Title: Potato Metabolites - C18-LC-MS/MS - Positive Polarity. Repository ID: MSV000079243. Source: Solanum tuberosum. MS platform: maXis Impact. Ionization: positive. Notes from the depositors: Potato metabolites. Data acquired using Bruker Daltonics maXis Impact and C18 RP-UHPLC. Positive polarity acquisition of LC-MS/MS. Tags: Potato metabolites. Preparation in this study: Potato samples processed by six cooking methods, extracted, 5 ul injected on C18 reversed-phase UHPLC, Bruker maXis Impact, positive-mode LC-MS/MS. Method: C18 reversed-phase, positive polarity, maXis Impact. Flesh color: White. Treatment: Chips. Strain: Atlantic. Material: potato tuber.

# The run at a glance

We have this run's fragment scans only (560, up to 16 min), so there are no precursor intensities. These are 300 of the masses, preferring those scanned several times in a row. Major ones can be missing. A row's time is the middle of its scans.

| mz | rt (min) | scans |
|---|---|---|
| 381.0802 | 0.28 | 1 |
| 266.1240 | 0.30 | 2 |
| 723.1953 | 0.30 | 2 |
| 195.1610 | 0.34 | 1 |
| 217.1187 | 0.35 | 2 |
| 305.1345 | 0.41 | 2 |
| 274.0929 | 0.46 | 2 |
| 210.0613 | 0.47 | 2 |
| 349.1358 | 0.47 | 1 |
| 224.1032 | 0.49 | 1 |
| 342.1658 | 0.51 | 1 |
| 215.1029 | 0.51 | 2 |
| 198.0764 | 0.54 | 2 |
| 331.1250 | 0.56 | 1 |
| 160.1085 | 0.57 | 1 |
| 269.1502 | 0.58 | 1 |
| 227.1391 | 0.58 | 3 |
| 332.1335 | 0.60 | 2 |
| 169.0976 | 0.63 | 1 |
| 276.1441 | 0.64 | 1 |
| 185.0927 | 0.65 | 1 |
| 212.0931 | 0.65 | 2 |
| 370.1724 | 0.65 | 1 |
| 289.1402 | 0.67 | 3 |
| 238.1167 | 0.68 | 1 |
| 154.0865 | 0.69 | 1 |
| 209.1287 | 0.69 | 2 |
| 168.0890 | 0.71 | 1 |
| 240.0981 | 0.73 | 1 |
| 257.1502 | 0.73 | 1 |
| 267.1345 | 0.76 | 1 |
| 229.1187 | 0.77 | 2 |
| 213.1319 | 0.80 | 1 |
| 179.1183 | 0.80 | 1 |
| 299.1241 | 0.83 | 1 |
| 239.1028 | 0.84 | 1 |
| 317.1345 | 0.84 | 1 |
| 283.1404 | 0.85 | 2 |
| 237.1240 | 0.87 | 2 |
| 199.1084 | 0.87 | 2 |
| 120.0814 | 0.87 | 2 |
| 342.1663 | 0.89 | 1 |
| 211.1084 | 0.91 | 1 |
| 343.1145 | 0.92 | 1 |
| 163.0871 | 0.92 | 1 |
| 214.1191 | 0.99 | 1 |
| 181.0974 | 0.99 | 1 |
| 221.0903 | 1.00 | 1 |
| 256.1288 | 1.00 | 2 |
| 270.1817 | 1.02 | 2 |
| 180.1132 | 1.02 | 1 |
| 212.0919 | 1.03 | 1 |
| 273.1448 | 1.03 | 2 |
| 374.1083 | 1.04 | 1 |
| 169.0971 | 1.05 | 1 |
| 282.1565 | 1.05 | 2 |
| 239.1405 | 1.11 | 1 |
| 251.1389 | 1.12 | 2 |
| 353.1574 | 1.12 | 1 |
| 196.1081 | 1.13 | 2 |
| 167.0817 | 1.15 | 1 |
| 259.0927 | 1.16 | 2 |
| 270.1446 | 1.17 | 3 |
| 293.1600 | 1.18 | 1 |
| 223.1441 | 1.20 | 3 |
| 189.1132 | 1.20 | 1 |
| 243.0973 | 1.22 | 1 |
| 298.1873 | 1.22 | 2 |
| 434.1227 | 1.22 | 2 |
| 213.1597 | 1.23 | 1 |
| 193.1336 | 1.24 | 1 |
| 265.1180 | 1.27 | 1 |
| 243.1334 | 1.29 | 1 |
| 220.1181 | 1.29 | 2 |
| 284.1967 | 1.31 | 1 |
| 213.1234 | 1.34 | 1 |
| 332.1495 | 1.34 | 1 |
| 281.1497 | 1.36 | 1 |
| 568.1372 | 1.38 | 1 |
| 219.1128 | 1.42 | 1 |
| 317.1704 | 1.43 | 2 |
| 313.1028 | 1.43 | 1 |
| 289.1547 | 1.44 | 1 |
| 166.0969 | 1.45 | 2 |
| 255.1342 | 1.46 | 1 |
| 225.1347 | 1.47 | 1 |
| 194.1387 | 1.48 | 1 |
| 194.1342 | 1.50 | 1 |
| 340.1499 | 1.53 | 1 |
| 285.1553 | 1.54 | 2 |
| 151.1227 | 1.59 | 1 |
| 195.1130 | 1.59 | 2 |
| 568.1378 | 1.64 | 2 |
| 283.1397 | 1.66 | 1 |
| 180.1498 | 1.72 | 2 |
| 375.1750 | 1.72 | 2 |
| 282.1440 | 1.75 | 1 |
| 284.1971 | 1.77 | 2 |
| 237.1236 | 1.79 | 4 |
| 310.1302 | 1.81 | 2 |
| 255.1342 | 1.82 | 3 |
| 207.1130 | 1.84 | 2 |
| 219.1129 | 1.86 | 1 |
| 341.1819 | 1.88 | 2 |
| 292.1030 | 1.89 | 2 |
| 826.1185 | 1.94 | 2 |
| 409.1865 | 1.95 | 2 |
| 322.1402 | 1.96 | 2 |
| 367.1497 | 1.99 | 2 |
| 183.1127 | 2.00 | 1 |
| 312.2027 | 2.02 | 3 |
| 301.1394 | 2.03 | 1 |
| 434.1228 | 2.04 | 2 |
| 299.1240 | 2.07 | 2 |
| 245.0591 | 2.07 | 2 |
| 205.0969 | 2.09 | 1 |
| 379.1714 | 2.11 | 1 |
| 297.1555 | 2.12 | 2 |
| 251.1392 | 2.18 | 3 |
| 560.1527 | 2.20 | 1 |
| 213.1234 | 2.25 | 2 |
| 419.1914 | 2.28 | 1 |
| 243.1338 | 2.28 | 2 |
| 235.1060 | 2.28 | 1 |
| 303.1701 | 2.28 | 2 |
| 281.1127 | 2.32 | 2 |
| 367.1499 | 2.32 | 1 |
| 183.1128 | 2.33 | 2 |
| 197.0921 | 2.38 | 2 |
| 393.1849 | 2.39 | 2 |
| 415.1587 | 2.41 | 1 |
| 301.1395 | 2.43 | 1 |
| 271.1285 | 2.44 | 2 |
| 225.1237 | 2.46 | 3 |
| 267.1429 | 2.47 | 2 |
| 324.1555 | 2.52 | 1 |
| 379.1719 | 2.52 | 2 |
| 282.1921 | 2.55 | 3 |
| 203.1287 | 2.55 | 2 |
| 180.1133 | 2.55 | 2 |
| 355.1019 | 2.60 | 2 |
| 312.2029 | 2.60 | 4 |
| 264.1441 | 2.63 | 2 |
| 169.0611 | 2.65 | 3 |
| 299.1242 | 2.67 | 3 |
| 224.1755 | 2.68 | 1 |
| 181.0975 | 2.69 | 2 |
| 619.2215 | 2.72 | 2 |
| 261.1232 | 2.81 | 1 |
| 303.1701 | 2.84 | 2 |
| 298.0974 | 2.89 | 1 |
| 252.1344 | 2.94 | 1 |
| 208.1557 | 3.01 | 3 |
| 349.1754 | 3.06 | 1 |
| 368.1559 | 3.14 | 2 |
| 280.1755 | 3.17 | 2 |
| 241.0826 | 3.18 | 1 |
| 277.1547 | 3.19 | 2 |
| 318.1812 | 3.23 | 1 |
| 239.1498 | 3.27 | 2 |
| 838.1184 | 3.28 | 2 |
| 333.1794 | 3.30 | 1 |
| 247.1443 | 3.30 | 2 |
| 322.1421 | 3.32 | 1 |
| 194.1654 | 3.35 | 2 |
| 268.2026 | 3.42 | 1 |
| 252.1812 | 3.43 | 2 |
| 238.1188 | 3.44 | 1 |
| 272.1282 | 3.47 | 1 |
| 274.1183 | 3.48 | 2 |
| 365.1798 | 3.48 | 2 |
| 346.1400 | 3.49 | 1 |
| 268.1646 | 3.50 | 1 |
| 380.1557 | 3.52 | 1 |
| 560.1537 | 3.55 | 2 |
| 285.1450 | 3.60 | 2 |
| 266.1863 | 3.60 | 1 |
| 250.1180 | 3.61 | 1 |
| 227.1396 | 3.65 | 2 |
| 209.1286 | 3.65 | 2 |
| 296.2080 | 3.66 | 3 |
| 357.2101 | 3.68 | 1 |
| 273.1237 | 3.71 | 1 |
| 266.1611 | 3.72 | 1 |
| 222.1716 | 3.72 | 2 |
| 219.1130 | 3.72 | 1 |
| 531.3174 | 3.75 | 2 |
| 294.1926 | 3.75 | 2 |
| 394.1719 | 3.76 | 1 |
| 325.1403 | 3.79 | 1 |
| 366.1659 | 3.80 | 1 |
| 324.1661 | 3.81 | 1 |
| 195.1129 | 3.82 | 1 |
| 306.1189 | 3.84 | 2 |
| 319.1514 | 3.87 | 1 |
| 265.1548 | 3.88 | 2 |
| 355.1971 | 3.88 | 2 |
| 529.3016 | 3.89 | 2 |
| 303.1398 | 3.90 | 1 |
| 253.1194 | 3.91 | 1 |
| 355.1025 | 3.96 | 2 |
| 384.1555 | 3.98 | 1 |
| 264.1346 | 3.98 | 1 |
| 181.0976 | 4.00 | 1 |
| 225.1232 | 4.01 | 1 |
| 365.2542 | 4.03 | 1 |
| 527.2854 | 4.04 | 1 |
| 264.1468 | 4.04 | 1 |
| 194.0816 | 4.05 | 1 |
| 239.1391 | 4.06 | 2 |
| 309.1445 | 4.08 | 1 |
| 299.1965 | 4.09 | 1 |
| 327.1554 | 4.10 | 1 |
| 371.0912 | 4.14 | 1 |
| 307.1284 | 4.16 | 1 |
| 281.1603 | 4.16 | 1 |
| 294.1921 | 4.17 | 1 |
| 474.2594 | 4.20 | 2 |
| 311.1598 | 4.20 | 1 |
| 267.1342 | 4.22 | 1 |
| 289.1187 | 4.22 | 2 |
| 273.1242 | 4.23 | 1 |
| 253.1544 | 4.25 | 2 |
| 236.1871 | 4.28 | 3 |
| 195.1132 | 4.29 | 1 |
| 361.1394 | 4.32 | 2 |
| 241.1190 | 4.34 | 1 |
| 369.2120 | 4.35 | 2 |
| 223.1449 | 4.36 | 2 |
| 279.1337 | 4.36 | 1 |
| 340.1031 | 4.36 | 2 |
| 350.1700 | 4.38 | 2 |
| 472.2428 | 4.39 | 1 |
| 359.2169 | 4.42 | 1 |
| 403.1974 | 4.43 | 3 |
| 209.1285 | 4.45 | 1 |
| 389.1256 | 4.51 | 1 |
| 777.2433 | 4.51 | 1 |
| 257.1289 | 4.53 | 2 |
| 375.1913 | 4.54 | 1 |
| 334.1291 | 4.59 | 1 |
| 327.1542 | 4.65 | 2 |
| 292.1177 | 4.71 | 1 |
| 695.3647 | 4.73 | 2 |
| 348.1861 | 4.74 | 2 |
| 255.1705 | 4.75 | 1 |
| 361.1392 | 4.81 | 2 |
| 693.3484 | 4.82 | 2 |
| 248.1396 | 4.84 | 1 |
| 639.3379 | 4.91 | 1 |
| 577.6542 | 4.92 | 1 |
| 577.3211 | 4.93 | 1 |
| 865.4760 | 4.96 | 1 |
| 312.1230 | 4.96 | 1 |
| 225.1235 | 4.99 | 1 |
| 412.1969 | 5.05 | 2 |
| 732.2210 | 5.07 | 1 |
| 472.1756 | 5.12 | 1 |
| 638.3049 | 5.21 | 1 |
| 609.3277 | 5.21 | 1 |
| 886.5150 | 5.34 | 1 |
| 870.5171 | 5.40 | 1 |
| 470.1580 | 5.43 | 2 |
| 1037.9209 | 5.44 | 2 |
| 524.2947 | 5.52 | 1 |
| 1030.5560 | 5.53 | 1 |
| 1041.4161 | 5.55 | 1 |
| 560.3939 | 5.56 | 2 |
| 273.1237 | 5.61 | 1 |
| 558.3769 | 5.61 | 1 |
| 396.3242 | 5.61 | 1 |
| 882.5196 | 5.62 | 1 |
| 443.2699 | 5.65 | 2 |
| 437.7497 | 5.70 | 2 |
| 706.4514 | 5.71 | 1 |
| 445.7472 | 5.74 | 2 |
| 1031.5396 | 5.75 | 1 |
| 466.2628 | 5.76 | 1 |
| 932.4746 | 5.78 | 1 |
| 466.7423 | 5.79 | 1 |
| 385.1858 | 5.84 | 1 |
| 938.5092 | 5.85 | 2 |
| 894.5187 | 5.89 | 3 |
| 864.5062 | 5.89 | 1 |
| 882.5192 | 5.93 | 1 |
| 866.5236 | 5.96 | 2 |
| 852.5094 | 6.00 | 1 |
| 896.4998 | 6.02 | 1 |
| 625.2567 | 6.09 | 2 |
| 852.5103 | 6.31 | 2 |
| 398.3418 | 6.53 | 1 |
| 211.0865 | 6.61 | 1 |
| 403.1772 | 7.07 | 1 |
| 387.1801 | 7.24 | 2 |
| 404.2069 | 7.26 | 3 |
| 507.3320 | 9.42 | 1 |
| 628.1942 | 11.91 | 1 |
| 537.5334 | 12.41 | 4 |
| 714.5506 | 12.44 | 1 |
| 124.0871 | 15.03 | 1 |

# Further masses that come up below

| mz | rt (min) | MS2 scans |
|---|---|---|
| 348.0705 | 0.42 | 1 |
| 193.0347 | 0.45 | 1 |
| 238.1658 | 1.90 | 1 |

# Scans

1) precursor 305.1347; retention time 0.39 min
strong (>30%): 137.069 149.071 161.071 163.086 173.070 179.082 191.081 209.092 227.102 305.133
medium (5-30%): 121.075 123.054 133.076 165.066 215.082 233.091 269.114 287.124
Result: C12H20N2O7, [M+H]+: Deoxyfructosazine or an isomer (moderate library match). n1cc(C(O)C(O)C(O)CO)ncc1CC(O)C(O)CO.
Fragment ions:
  121.075 C7H9N2+ (loss of C5H12O7)
  133.076 C8H9N2+
  149.071 C8H9N2O+
  161.071 C9H9N2O+
  163.086 C9H11N2O+
  165.066 C8H9N2O2+
  173.070 C10H9N2O+
  179.082 C9H11N2O2+
  191.081 C10H11N2O2+
  209.092 C10H13N2O3+
  227.102 C10H15N2O4+ (loss of C2H6O3)
  233.091 C12H13N2O3+
  269.114 C12H17N2O5+ (loss of 2 H2O)
  287.124 C12H19N2O6+ (loss of H2O)
  305.133 C12H21N2O7+ (precursor)

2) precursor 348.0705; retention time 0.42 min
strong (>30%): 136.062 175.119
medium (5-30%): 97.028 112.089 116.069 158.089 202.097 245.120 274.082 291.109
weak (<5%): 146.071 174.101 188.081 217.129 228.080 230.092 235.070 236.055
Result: [M+H]+ of C10H14N5O7P, probably adenosine 5'-monophosphate, Nc1ncnc2c1ncn2C1OC(COP(=O)(O)O)C(O)C1O.
Fragment ions:
  97.028 C5H5O2+
  136.062 C5H6N5+ protonated adenine
  146.071 C8H8N3+
  188.081 C10H10N3O+ (loss of H5N2O6P)
  236.055 C5H11N5O4P+ (loss of C5H4O3)
  274.082 C9H15N4O4P+•
Possible structures for C10H14N5O7P [M+H]+ (probability):
  adenosine 5'-monophosphate, Nc1ncnc2c1ncn2C1OC(COP(=O)(O)O)C(O)C1O, p=0.75
  3'-AMP, Nc1ncnc2c1ncn2C1OC(CO)C(OP(=O)(O)O)C1O, p=0.05
  2'-Adenylic acid, Nc1ncnc2c1ncn2C1OC(CO)C(O)C1OP(=O)(O)O, p=0.05
  9-(5-O-phosphono-ribofuranosyl)-9H-purin-2-amine, Nc1ncc2ncn(C3OC(COP(=O)(O)O)C(O)C3O)c2n1, p=0.04
  none of these, p=0.11

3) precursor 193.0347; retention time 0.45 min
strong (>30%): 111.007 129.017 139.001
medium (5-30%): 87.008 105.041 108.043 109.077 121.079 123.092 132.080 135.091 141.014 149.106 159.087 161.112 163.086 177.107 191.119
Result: Tentatively Citric acid, O=C(O)CC(O)(CC(=O)O)C(=O)O (C6H8O7, [M+H]+). Likely class: Carboxylic acids and derivatives.
Fragment ions:
  87.008 C3H3O3+ (loss of C3H6O4)
  111.007 C5H3O3+
  129.017 C5H5O4+ (loss of CH2O2 + H2O)
Possible structures for C6H8O7 [M+H]+ (probability):
  Citric acid, O=C(O)CC(O)(CC(=O)O)C(=O)O, p=0.62
  none of these, p=0.38

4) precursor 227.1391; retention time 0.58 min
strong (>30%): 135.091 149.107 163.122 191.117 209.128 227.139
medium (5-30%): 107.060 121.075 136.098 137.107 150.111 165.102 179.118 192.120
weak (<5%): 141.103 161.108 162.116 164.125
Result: C11H19N2O3+; most likely C11H18N2O3 as [M+H]+. No structure assigned.
Fragment ions:
  107.060 C6H7N2+ (loss of C5H12O3)
  121.075 C7H9N2+ (loss of C4H10O3)
  135.091 C8H11N2+ (loss of C3H8O3)
  137.107 C8H13N2+ (loss of C3H6O3)
  141.103 C7H13N2O+ (loss of C4H6O2)
  149.107 C9H13N2+ (loss of C2H6O3)
  161.108 C10H13N2+
  163.122 C10H15N2+ (loss of CH2O2 + H2O)
  165.102 C9H13N2O+ (loss of C2H6O2)
  179.118 C10H15N2O+ (loss of CH4O2)
  191.117 C11H15N2O+ (loss of 2 H2O)
  209.128 C11H17N2O2+ (loss of H2O)
  227.139 C11H19N2O3+ (precursor)

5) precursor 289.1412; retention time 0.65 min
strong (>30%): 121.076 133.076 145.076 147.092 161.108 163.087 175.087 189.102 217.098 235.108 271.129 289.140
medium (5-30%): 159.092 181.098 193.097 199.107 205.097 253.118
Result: C12H21N2O6+; most likely C12H20N2O6 as [M+H]+. No structure assigned. Likely class: Diazines.
Fragment ions:
  121.076 C7H9N2+ (loss of C5H12O6)
  133.076 C8H9N2+
  145.076 C9H9N2+
  147.092 C9H11N2+
  159.092 C10H11N2+
  161.108 C10H13N2+
  163.087 C9H11N2O+
  175.087 C10H11N2O+
  181.098 C9H13N2O2+ (loss of C3H8O4)
  189.102 C11H13N2O+
  193.097 C10H13N2O2+
  199.107 C9H15N2O3+ (loss of C3H6O3)
  205.097 C11H13N2O2+
  217.098 C12H13N2O2+
  235.108 C12H15N2O3+ (loss of 3 H2O)
  253.118 C12H17N2O4+ (loss of 2 H2O)
  271.129 C12H19N2O5+ (loss of H2O)
  289.140 C12H21N2O6+ (precursor)
Possible structures for C12H20N2O6 [M+H]+ (probability):
  4-[6-(2,3,4-trihydroxybutyl)pyrazin-2-yl]butane-1,2,3-triol, OCC(O)C(O)Cc1cncc(CC(O)C(O)CO)n1, p=0.09
  4-[5-(2,3,4-trihydroxybutyl)pyrazin-2-yl]butane-1,2,3-triol, OCC(O)C(O)Cc1cnc(CC(O)C(O)CO)cn1 (in silico), p=0.06
  none of these, p=0.85

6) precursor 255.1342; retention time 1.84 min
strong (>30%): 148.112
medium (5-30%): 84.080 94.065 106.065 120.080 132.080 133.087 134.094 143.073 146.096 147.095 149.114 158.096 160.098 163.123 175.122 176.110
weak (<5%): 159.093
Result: C12H19N2O4+; most likely C12H18N2O4 as [M+H]+. No structure assigned.
Fragment ions:
  84.080 C5H10N+ (loss of C7H9NO4)
  94.065 C6H8N+ (loss of C6H11NO4)
  106.065 C7H8N+ (loss of C5H11NO4)
  120.080 C8H10N+ (loss of C4H9NO4)
  132.080 C9H10N+ (loss of C3H9NO4)
  133.087 C9H11N+•
  146.096 C10H12N+ (loss of C2H7NO4)
  148.112 C10H14N+ (loss of C2H5NO4)
  158.096 C11H12N+
  163.123 C10H15N2+ (loss of C2H4O4)
  175.122 C11H15N2+ (loss of CH4O4)

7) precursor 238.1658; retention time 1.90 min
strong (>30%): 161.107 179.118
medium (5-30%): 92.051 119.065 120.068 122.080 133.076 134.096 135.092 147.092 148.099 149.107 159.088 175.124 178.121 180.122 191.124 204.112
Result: [M+H]+ of C11H19N5O, probably Argvalin, CC(C)c1ncc(CCCN=C(N)N)[nH]c1=O.
Fragment ions:
  92.051 C6H6N+ (loss of C5H14N4O)
  120.068 C7H8N2+•
  133.076 C8H9N2+ (loss of C3H11N3O)
  134.096 C9H12N+ (loss of C2H8N4O)
  135.092 C8H11N2+ (loss of C3H9N3O)
  147.092 C9H11N2+ (loss of C2H9N3O)
  148.099 C9H12N2+•
  149.107 C9H13N2+ (loss of C2H7N3O)
  161.107 C10H13N2+ (loss of CH7N3O)
  178.121 C9H14N4+•
  179.118 C10H15N2O+ (loss of CH5N3)
Possible structures for C11H19N5O [M+H]+ (probability):
  Argvalin, CC(C)c1ncc(CCCN=C(N)N)[nH]c1=O, p=0.71
  none of these, p=0.29

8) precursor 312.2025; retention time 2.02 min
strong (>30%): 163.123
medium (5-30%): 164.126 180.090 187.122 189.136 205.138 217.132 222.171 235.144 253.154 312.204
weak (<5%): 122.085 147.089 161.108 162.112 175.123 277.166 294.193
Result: Formula only (level 4): C14H25N5O3, [M+H]+.
Fragment ions:
  163.123 C10H15N2+ (loss of C4H11N3O3)
  187.122 C12H15N2+
  217.132 C13H17N2O+
  222.171 C11H20N5+ (loss of C3H6O3)
  235.144 C13H19N2O2+ (loss of CH7N3O)
  253.154 C13H21N2O3+ (loss of CH5N3)
  277.166 C14H21N4O2+ (loss of H2O + NH3)
  294.193 C14H24N5O2+ (loss of H2O)
  312.204 C14H26N5O3+ (precursor)

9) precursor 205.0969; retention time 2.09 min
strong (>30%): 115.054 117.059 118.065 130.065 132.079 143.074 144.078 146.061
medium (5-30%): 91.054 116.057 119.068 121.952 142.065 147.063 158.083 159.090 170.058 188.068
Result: Tentatively Tryptophan, NC(Cc1c[nH]c2ccccc12)C(=O)O (C11H12N2O2, [M+H]+). Likely class: Indoles and derivatives.
Fragment ions:
  91.054 C7H7+ (loss of C4H6N2O2)
  115.054 C9H7+ (loss of C2H6N2O2)
  118.065 C8H8N+ (loss of C3H5NO2)
  130.065 C9H8N+ (loss of C2H5NO2)
  142.065 C10H8N+ (loss of CH5NO2)
  143.074 C10H9N+•
  146.061 C9H8NO+ (loss of C2H5NO)
  158.083 C10H10N2+•
Possible structures for C11H12N2O2 [M+H]+ (probability):
  Tryptophan, NC(Cc1c[nH]c2ccccc12)C(=O)O, p=0.68
  none of these, p=0.32

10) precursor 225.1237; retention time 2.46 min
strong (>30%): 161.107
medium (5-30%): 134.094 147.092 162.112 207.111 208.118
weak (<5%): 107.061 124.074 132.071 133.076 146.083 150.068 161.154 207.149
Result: C11H17N2O3+; most likely C11H16N2O3 as [M+H]+. No structure assigned.
Fragment ions:
  107.061 C6H7N2+ (loss of C5H10O3)
  133.076 C8H9N2+ (loss of C3H8O3)
  147.092 C9H11N2+ (loss of C2H6O3)
  161.107 C10H13N2+ (loss of CH2O2 + H2O)
  207.111 C11H15N2O2+ (loss of H2O)

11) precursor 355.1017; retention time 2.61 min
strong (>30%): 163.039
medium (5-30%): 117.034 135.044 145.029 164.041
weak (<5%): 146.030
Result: [M+H]+, C16H18O9, O=C(C=Cc1ccc(O)c(O)c1)OC1CC(O)(C(=O)O)CC(O)C1O, Chlorogenic Acid [level 2] The isomer Cryptochlorogenic acid (O=C(C=Cc1ccc(O)c(O)c1)OC1C(O)CC(O)(C(=O)O)CC1O) fits about as well.
Fragment ions:
  117.034 C8H5O+
  135.044 C8H7O2+
  145.029 C9H5O2+
  163.039 C9H7O3+ (loss of C7H12O6)

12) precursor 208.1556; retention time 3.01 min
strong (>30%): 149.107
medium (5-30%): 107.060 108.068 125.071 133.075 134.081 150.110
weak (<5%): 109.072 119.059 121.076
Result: C10H18N5+; most likely C10H17N5 as [M+H]+. No structure assigned.
Fragment ions:
  107.060 C6H7N2+ (loss of C4H11N3)
  108.068 C6H8N2+•
  133.075 C8H9N2+ (loss of C2H9N3)
  149.107 C9H13N2+ (loss of CH5N3)

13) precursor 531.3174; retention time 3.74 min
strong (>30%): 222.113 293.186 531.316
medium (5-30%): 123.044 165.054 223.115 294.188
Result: [M+H]+ of C28H42N4O6, probably Kukoamine A, O=C(CCc1ccc(O)c(O)c1)NCCCNCCCCNCCCNC(=O)CCc1ccc(O)c(O)c1. Likely class: Phenols.
Fragment ions:
  123.044 C7H7O2+
  165.054 C9H9O3+
  222.113 C12H16NO3+
  293.186 C16H25N2O3+
  531.316 C28H43N4O6+ (precursor)
Possible structures for C28H42N4O6 [M+H]+ (probability):
  Kukoamine A, O=C(CCc1ccc(O)c(O)c1)NCCCNCCCCNCCCNC(=O)CCc1ccc(O)c(O)c1, p=0.80
  Kukoamine B, NCCCN(CCCCNCCCNC(=O)CCc1ccc(O)c(O)c1)C(=O)CCc1ccc(O)c(O)c1, p=0.14
  none of these, p=0.06

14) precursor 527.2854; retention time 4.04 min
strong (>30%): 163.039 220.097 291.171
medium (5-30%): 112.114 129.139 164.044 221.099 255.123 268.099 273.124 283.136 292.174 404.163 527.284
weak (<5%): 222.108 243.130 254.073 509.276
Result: Tentatively O=C(C=Cc1ccc(O)c(O)c1)NCCCNCCCCNCCCNC(=O)C=Cc1ccc(O)c(O)c1 (C28H38N4O6, [M+H]+).
Fragment ions:
  129.139 C7H17N2+
  163.039 C9H7O3+
  220.097 C12H14NO3+
  222.108 C7H16N3O5+
  243.130 C6H19N4O6+
  273.124 C15H17N2O3+
  291.171 C16H23N2O3+
  509.276 C28H37N4O5+ (loss of H2O)
  527.284 C28H39N4O6+ (precursor)
Possible structures for C28H38N4O6 [M+H]+ (probability):
  O=C(C=Cc1ccc(O)c(O)c1)NCCCNCCCCNCCCNC(=O)C=Cc1ccc(O)c(O)c1, p=0.61
  NCCCNCCCCN(CCCNC(=O)C=Cc1ccc(O)c(O)c1)C(=O)C=Cc1ccc(O)c(O)c1, p=0.04
  NCCCN(CCCCN(CCCN)C(=O)C=Cc1ccc(O)c(O)c1)C(=O)C=Cc1ccc(O)c(O)c1, p=0.04
  none of these, p=0.31

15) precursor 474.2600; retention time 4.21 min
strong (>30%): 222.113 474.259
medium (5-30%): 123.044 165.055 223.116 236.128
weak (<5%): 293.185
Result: [M+H]+ of C25H35N3O6, probably Di-dihydrocaffeoyl spermidine, O=C(CCc1ccc(O)c(O)c1)NCCCCNCCCNC(=O)CCc1ccc(O)c(O)c1.
Fragment ions:
  123.044 C7H7O2+
  165.055 C9H9O3+
  222.113 C12H16NO3+
  236.128 C13H18NO3+
  293.185 C16H25N2O3+ (loss of C9H11NO3)
  474.259 C25H36N3O6+ (precursor)
Possible structures for C25H35N3O6 [M+H]+ (probability):
  Di-dihydrocaffeoyl spermidine, O=C(CCc1ccc(O)c(O)c1)NCCCCNCCCNC(=O)CCc1ccc(O)c(O)c1, p=0.81
  NCCCCN(CCCNC(=O)CCc1ccc(O)c(O)c1)C(=O)CCc1ccc(O)c(O)c1, p=0.06
  NCCCNCCCCN(C(=O)CCc1ccc(O)c(O)c1)C(=O)CCc1ccc(O)c(O)c1, p=0.03
  NCCCN(CCCCNC(=O)CCc1ccc(O)c(O)c1)C(=O)CCc1ccc(O)c(O)c1, p=0.03
  none of these, p=0.07

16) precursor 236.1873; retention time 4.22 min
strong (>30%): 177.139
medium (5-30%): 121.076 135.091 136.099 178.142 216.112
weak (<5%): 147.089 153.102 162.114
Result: C12H22N5+; most likely C12H21N5 as [M+H]+. No structure assigned.
Fragment ions:
  121.076 C7H9N2+ (loss of C5H13N3)
  135.091 C8H11N2+ (loss of C4H11N3)
  136.099 C8H12N2+•
  177.139 C11H17N2+ (loss of CH5N3)

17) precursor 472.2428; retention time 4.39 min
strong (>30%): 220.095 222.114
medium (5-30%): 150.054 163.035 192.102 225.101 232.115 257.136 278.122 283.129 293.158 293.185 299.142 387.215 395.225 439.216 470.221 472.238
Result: Tentatively O=C(C=Cc1ccc(O)c(O)c1)NCCCCNCCCNC(=O)CCc1ccc(O)c(O)c1 (C25H33N3O6, [M+H]+). A better scan would help confirm this.
Fragment ions:
  150.054 C8H8NO2+
  163.035 C4H7N2O5+
  192.102 C11H14NO2+
  220.095 C12H14NO3+
  222.114 C15H14N2+•
  225.101 C14H13N2O+
  283.129 C13H19N2O5+ (loss of C12H15NO)
  293.185 C16H25N2O3+ (loss of C9H9NO3)
  299.142 C22H19O+
  387.215 C23H31O5+ (loss of C2H3N3O)
  472.238 C25H34N3O6+ (precursor)
Possible structures for C25H33N3O6 [M+H]+ (probability):
  O=C(C=Cc1ccc(O)c(O)c1)NCCCCNCCCNC(=O)CCc1ccc(O)c(O)c1, p=0.51
  none of these, p=0.49

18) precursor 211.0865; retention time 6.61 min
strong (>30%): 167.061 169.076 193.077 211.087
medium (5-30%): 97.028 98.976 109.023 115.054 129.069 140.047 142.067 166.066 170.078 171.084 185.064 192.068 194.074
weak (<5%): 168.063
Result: 1-acetyl beta carboline, CC(=O)c1nccc2c1[nH]c1ccccc12; C13H10N2O, [M+H]+. No standard was run. Likely class: Harmala alkaloids.
Fragment ions:
  115.054 C9H7+ (loss of C4H4N2O)
  129.069 C10H9+ (loss of C3H2N2O)
  166.066 C12H8N+ (loss of CH3NO)
  167.061 C11H7N2+ (loss of C2H4O)
  169.076 C11H9N2+ (loss of C2H2O)
  192.068 C13H8N2+•
  193.077 C13H9N2+ (loss of H2O)
  211.087 C13H11N2O+ (precursor)
Possible structures for C13H10N2O [M+H]+ (probability):
  1-acetyl beta carboline, CC(=O)c1nccc2c1[nH]c1ccccc12, p=0.91
  none of these, p=0.09

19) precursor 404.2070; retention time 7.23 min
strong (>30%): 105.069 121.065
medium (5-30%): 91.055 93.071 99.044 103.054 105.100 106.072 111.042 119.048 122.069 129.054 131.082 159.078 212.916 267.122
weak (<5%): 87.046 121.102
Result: C22H30NO6+; most likely C22H26O6 as [M+NH4]+. No structure assigned.
Fragment ions:
  91.055 C7H7+
  99.044 C5H7O2+
  103.054 C8H7+
  105.069 C8H9+
  119.048 C8H7O+
  121.065 C8H9O+
  121.102 C9H13+
  129.054 C6H9O3+
  267.122 C14H19O5+ (loss of C8H11NO)
Possible structures for C22H26O6 [M+NH4]+ (probability):
  Cc1ccc(C2OC3COC(c4ccc(C)cc4)OC3C(C(O)CO)O2)cc1, p=0.46
  Cc1ccc(C2OCC(C(O)C(O)C3COC(c4ccc(C)cc4)O3)O2)cc1, p=0.08
  Cc1ccccc1C1OC2COC(c3ccccc3C)OC2C(C(O)CO)O1, p=0.05
  Cc1ccc(C2OCC(C3OC(c4ccc(C)cc4)OC3C(O)CO)O2)cc1, p=0.05
  none of these, p=0.36

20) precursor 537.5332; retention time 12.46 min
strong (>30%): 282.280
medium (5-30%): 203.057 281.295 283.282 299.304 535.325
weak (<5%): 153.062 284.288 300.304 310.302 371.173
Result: C34H69N2O2+; most likely C34H68N2O2 as [M+H]+. No structure assigned. A better scan would help confirm this.
Fragment ions:
  281.295 C18H37N2+
  282.280 C18H36NO+
  299.304 C18H39N2O+
Possible structures for C34H68N2O2 [M+H]+ (probability):
  N-[2-(hexadecanoylamino)ethyl]hexadecanamide, CCCCCCCCCCCCCCCC(=O)NCCNC(=O)CCCCCCCCCCCCCCC, p=0.18
  none of these, p=0.82

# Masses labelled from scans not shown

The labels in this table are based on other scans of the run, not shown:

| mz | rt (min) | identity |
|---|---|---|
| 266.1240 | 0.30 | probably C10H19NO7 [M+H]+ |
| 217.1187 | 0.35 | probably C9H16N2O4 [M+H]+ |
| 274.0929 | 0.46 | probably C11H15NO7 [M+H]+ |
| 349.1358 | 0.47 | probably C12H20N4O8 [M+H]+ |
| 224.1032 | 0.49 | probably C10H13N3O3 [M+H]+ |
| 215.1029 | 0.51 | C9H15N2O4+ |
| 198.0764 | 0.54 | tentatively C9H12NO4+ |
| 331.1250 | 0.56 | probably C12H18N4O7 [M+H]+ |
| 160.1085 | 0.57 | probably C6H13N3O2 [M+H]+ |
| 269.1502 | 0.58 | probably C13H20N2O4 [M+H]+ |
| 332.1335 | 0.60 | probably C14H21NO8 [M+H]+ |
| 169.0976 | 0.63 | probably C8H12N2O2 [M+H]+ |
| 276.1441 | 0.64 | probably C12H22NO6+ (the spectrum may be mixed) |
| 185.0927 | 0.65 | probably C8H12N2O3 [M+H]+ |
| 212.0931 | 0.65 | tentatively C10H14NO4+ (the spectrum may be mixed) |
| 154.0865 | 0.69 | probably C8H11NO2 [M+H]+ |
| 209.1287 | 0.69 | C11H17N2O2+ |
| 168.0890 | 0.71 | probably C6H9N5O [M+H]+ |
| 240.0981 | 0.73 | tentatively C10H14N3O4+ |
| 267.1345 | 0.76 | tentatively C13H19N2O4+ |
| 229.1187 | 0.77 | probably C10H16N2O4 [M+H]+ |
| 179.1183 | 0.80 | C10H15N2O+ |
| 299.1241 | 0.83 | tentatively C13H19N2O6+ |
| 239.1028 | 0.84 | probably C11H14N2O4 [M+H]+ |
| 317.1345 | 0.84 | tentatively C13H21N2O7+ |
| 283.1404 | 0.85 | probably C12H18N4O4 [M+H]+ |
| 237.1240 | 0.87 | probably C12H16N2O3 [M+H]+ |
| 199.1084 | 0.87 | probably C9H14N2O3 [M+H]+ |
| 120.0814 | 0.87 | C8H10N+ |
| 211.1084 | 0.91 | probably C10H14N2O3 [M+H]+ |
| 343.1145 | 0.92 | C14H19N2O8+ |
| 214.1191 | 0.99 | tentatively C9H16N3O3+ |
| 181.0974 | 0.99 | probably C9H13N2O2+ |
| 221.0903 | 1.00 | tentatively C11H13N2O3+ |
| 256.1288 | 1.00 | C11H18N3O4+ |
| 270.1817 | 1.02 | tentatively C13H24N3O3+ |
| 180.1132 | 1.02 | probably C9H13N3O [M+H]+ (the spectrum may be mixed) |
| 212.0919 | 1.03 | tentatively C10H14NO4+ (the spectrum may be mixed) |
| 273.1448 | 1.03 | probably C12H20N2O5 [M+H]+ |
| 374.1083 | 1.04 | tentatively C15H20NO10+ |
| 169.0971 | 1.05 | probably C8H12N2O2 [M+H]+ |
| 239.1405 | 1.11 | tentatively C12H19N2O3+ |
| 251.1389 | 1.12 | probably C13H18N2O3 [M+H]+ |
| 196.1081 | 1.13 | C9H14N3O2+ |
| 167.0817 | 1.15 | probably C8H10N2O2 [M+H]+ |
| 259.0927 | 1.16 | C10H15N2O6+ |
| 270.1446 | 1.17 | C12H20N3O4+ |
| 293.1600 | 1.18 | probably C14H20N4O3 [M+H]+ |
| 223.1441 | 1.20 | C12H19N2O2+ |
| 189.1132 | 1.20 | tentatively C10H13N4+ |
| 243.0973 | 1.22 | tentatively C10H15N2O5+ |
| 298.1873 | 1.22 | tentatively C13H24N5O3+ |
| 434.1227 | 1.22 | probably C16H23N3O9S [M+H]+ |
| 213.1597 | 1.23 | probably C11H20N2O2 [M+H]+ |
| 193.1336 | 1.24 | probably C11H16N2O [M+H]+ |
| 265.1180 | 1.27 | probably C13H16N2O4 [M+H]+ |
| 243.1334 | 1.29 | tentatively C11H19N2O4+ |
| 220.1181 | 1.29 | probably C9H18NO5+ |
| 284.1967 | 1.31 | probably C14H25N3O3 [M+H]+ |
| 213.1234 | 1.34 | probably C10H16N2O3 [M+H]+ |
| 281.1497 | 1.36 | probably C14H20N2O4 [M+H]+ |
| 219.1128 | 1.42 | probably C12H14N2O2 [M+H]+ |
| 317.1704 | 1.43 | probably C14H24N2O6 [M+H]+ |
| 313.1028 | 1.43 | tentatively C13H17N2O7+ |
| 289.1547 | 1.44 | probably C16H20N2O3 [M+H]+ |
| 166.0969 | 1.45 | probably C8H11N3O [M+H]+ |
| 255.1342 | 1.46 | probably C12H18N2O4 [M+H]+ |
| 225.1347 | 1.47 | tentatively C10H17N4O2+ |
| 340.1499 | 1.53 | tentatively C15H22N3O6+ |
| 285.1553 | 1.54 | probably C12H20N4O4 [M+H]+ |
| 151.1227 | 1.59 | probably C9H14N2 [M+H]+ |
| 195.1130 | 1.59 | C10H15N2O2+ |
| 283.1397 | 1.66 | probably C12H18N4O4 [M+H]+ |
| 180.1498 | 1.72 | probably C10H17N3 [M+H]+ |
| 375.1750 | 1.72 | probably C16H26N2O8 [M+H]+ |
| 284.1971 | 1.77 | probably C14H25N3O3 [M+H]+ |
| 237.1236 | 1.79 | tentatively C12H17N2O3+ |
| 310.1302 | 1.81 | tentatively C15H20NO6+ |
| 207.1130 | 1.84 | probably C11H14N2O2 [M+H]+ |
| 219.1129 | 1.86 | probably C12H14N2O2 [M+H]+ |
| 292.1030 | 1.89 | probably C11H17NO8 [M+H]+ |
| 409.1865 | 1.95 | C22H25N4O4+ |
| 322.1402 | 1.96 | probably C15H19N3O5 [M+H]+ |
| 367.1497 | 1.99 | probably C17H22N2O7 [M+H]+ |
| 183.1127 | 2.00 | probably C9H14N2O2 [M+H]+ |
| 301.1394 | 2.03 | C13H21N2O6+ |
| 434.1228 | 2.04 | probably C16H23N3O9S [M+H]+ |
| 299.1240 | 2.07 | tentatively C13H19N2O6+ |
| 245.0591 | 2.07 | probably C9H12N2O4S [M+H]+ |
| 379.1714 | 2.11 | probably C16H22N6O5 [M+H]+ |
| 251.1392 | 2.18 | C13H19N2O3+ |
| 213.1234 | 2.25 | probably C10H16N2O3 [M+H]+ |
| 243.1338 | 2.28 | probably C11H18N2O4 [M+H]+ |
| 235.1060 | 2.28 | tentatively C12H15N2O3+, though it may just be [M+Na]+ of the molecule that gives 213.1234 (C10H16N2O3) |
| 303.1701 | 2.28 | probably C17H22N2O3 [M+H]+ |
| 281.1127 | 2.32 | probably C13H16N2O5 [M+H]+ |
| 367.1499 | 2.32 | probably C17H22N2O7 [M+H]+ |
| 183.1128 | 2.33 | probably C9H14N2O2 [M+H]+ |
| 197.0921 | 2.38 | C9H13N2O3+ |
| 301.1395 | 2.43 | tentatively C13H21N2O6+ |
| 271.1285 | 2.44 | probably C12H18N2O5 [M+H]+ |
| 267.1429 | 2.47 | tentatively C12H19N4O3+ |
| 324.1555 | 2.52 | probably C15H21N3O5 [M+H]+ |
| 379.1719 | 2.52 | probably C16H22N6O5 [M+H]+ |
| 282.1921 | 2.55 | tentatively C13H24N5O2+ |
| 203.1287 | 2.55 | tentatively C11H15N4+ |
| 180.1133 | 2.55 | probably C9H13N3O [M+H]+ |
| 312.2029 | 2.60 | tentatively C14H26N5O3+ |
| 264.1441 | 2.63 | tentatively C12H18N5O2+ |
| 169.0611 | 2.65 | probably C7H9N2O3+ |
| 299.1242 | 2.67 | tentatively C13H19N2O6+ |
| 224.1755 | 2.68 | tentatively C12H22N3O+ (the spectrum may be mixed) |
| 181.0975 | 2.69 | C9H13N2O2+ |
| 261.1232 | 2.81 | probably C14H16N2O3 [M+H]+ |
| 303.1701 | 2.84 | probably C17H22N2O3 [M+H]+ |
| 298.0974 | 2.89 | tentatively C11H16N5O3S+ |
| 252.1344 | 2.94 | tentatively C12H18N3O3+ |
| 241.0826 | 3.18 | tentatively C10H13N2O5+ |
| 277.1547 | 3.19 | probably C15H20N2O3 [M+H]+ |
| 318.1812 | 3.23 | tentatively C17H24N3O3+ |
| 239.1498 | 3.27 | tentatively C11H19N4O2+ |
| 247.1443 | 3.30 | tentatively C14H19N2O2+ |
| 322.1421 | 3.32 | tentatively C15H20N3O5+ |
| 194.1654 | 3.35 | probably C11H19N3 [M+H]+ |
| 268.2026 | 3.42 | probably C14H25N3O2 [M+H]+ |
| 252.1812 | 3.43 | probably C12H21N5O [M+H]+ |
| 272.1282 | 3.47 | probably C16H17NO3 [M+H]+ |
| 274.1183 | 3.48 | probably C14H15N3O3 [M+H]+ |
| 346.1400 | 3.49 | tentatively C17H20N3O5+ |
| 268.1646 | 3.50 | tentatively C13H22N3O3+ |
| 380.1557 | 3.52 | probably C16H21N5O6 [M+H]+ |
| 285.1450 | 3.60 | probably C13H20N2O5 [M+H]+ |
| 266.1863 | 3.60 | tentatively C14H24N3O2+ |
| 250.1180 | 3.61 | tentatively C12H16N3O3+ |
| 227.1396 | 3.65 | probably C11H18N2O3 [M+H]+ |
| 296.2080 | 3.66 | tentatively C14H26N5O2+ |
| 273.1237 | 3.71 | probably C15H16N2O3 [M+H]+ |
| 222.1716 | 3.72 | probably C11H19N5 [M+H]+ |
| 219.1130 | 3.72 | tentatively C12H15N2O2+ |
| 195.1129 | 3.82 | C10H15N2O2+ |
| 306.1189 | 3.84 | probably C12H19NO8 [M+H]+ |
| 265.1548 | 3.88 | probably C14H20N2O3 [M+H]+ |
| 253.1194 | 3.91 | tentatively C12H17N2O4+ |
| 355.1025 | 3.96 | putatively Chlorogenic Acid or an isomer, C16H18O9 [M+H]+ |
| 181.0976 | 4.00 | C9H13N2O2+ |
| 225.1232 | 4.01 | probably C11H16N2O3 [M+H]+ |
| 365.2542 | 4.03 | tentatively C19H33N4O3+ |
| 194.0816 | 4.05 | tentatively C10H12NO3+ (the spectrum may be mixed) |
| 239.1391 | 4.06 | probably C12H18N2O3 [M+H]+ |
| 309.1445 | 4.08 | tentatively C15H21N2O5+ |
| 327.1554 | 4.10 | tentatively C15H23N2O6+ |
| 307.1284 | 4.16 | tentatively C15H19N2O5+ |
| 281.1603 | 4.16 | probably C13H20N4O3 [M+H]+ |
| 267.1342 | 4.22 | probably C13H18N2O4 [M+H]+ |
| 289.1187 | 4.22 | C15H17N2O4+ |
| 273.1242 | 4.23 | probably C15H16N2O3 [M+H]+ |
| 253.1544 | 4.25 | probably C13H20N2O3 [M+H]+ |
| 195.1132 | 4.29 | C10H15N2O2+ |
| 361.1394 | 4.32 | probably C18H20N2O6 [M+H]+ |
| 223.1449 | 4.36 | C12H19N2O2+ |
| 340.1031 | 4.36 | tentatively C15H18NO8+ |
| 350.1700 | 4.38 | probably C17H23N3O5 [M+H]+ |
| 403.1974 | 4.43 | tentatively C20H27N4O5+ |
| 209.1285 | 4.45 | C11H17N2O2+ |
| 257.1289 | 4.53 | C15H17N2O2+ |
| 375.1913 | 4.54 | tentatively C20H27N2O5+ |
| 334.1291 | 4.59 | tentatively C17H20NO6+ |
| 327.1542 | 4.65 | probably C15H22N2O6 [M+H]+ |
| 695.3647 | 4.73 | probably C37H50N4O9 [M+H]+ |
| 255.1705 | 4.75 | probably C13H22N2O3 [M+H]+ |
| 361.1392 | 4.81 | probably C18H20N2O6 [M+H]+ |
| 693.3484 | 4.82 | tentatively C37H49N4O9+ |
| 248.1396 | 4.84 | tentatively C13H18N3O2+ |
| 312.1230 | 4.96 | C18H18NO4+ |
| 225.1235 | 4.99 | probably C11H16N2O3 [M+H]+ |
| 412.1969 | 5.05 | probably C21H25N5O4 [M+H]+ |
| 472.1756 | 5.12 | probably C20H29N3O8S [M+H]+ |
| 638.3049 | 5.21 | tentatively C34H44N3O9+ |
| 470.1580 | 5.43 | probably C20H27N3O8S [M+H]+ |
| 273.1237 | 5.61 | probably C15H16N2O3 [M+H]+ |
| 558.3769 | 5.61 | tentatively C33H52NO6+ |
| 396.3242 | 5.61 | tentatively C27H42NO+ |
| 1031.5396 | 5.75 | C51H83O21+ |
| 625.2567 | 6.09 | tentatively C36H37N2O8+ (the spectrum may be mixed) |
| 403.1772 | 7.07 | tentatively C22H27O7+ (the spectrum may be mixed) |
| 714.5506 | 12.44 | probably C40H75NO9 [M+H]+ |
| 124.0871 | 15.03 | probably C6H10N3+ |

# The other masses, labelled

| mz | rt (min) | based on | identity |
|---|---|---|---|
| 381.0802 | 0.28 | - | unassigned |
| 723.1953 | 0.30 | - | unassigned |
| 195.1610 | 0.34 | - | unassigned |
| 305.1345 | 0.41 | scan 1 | tentatively Deoxyfructosazine or an isomer, C12H20N2O7 [M+H]+ |
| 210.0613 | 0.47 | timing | probably [M+NH4]+ of the molecule that gives 193.0347 (tentatively Citric acid) |
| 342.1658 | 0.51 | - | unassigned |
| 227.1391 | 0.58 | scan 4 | probably C11H18N2O3 [M+H]+ |
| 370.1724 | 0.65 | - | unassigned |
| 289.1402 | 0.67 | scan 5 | probably C12H20N2O6 [M+H]+ |
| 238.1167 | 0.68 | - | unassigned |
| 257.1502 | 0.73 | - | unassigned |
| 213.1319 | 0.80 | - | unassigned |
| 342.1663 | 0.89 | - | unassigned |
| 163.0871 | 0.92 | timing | probably [M+H-2H2O]+ of the molecule that gives 199.1084 (C9H14N2O3) |
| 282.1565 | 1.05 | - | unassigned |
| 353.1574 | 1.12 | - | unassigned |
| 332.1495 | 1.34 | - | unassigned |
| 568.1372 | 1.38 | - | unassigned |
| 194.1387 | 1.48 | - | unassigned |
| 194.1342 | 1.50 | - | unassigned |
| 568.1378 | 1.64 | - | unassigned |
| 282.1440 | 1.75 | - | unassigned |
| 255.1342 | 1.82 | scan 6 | probably C12H18N2O4 [M+H]+ |
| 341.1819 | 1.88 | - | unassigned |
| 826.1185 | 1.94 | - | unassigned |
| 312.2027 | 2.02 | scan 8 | probably C14H25N5O3 [M+H]+ |
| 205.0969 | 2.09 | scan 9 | tentatively Tryptophan, C11H12N2O2 [M+H]+ |
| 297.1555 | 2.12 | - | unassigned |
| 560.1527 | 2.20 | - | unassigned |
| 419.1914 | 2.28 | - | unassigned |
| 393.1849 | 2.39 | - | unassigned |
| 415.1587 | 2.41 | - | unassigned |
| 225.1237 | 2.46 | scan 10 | probably C11H16N2O3 [M+H]+ |
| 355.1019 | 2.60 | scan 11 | putatively Chlorogenic Acid or an isomer, C16H18O9 [M+H]+ |
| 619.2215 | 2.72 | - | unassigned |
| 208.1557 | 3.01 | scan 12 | probably C10H17N5 [M+H]+ |
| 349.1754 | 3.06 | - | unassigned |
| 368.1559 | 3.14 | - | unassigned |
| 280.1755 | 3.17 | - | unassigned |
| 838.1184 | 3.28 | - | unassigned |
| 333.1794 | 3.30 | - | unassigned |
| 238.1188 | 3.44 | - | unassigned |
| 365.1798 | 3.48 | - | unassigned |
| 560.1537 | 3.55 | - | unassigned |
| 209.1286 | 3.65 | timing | probably [M+H-H2O]+ of the molecule that gives 227.1396 (C11H18N2O3) |
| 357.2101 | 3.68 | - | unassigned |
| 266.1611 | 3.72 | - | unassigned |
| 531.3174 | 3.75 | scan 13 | likely Kukoamine A, C28H42N4O6 [M+H]+ |
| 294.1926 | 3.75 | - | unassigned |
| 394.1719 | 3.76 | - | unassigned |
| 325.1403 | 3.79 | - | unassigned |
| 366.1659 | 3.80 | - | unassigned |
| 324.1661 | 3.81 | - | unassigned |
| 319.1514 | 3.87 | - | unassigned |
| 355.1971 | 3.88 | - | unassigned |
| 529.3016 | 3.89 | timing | probably [2M+H]+ of the molecule that gives 265.1548 (C14H20N2O3) |
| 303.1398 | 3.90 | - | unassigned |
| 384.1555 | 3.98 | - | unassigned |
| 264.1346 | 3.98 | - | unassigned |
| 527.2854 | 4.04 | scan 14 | tentatively O=C(C=Cc1ccc(O)c(O)c1)NCCCNCCCCNCCCNC(=O)C=Cc1ccc(O)c(O)c1, C28H38N4O6 [M+H]+ |
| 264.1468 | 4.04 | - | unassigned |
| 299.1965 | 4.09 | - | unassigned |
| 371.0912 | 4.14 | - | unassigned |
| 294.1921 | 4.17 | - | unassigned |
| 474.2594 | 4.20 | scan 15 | likely Di-dihydrocaffeoyl spermidine, C25H35N3O6 [M+H]+ |
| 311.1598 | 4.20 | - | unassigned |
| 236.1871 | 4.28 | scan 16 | probably C12H21N5 [M+H]+ |
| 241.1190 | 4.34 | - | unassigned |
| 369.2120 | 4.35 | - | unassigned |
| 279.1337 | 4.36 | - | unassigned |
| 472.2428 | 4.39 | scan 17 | tentatively O=C(C=Cc1ccc(O)c(O)c1)NCCCCNCCCNC(=O)CCc1ccc(O)c(O)c1, C25H33N3O6 [M+H]+ |
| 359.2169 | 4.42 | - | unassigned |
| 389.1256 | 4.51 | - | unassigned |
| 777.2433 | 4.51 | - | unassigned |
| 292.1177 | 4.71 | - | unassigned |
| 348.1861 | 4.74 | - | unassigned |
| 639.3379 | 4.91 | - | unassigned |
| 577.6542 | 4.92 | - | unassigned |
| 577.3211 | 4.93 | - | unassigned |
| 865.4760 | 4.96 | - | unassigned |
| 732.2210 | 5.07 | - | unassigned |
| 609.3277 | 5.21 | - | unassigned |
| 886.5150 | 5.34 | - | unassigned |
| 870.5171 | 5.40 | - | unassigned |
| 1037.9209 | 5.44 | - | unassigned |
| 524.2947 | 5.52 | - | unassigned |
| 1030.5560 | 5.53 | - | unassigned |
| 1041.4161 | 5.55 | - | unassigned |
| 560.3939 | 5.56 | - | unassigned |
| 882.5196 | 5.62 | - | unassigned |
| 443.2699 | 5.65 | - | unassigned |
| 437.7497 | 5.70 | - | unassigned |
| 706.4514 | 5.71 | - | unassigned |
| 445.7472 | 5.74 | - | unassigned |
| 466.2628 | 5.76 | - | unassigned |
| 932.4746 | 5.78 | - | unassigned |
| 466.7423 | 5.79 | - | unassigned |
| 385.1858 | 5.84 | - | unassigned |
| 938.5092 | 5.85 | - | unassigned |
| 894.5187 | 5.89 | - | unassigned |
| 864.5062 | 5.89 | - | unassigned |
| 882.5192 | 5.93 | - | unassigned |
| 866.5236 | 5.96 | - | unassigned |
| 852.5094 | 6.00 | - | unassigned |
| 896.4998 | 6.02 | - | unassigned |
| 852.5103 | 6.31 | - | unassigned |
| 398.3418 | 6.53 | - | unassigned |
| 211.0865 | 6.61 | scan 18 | 1-acetyl beta carboline, C13H10N2O [M+H]+ |
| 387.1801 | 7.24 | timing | probably [M+H]+ of the molecule that gives 404.2069 (C22H26O6) |
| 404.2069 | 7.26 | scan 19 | probably C22H26O6 [M+NH4]+ |
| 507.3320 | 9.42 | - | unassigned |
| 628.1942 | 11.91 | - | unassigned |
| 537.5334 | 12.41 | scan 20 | probably C34H68N2O2 [M+H]+ |
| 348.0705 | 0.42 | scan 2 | likely adenosine 5'-monophosphate, C10H14N5O7P [M+H]+ |
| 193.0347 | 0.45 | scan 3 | tentatively Citric acid, C6H8O7 [M+H]+ |
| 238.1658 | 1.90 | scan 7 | likely Argvalin, C11H19N5O [M+H]+ |

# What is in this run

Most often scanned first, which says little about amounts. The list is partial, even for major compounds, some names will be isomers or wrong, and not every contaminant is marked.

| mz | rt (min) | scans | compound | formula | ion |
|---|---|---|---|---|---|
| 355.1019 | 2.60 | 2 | putatively Chlorogenic Acid or an isomer | C16H18O9 | [M+H]+ |
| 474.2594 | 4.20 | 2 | likely Di-dihydrocaffeoyl spermidine | C25H35N3O6 | [M+H]+ |
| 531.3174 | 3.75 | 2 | likely Kukoamine A | C28H42N4O6 | [M+H]+ |
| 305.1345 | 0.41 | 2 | tentatively Deoxyfructosazine or an isomer | C12H20N2O7 | [M+H]+ |
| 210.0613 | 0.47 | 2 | tentatively Citric acid | C6H8O7 | probably [M+NH4]+ |
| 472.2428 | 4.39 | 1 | tentatively O=C(C=Cc1ccc(O)c(O)c1)NCCCCNCCCNC(=O)CCc1ccc(O)c(O)c1 | C25H33N3O6 | [M+H]+ |
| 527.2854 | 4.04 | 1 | tentatively O=C(C=Cc1ccc(O)c(O)c1)NCCCNCCCCNCCCNC(=O)C=Cc1ccc(O)c(O)c1 | C28H38N4O6 | [M+H]+ |
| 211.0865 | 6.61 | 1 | 1-acetyl beta carboline | C13H10N2O | [M+H]+ |
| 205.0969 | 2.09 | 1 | tentatively Tryptophan | C11H12N2O2 | [M+H]+ |
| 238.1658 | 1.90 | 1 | likely Argvalin | C11H19N5O | [M+H]+ |
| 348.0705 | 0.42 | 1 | likely adenosine 5'-monophosphate | C10H14N5O7P | [M+H]+ |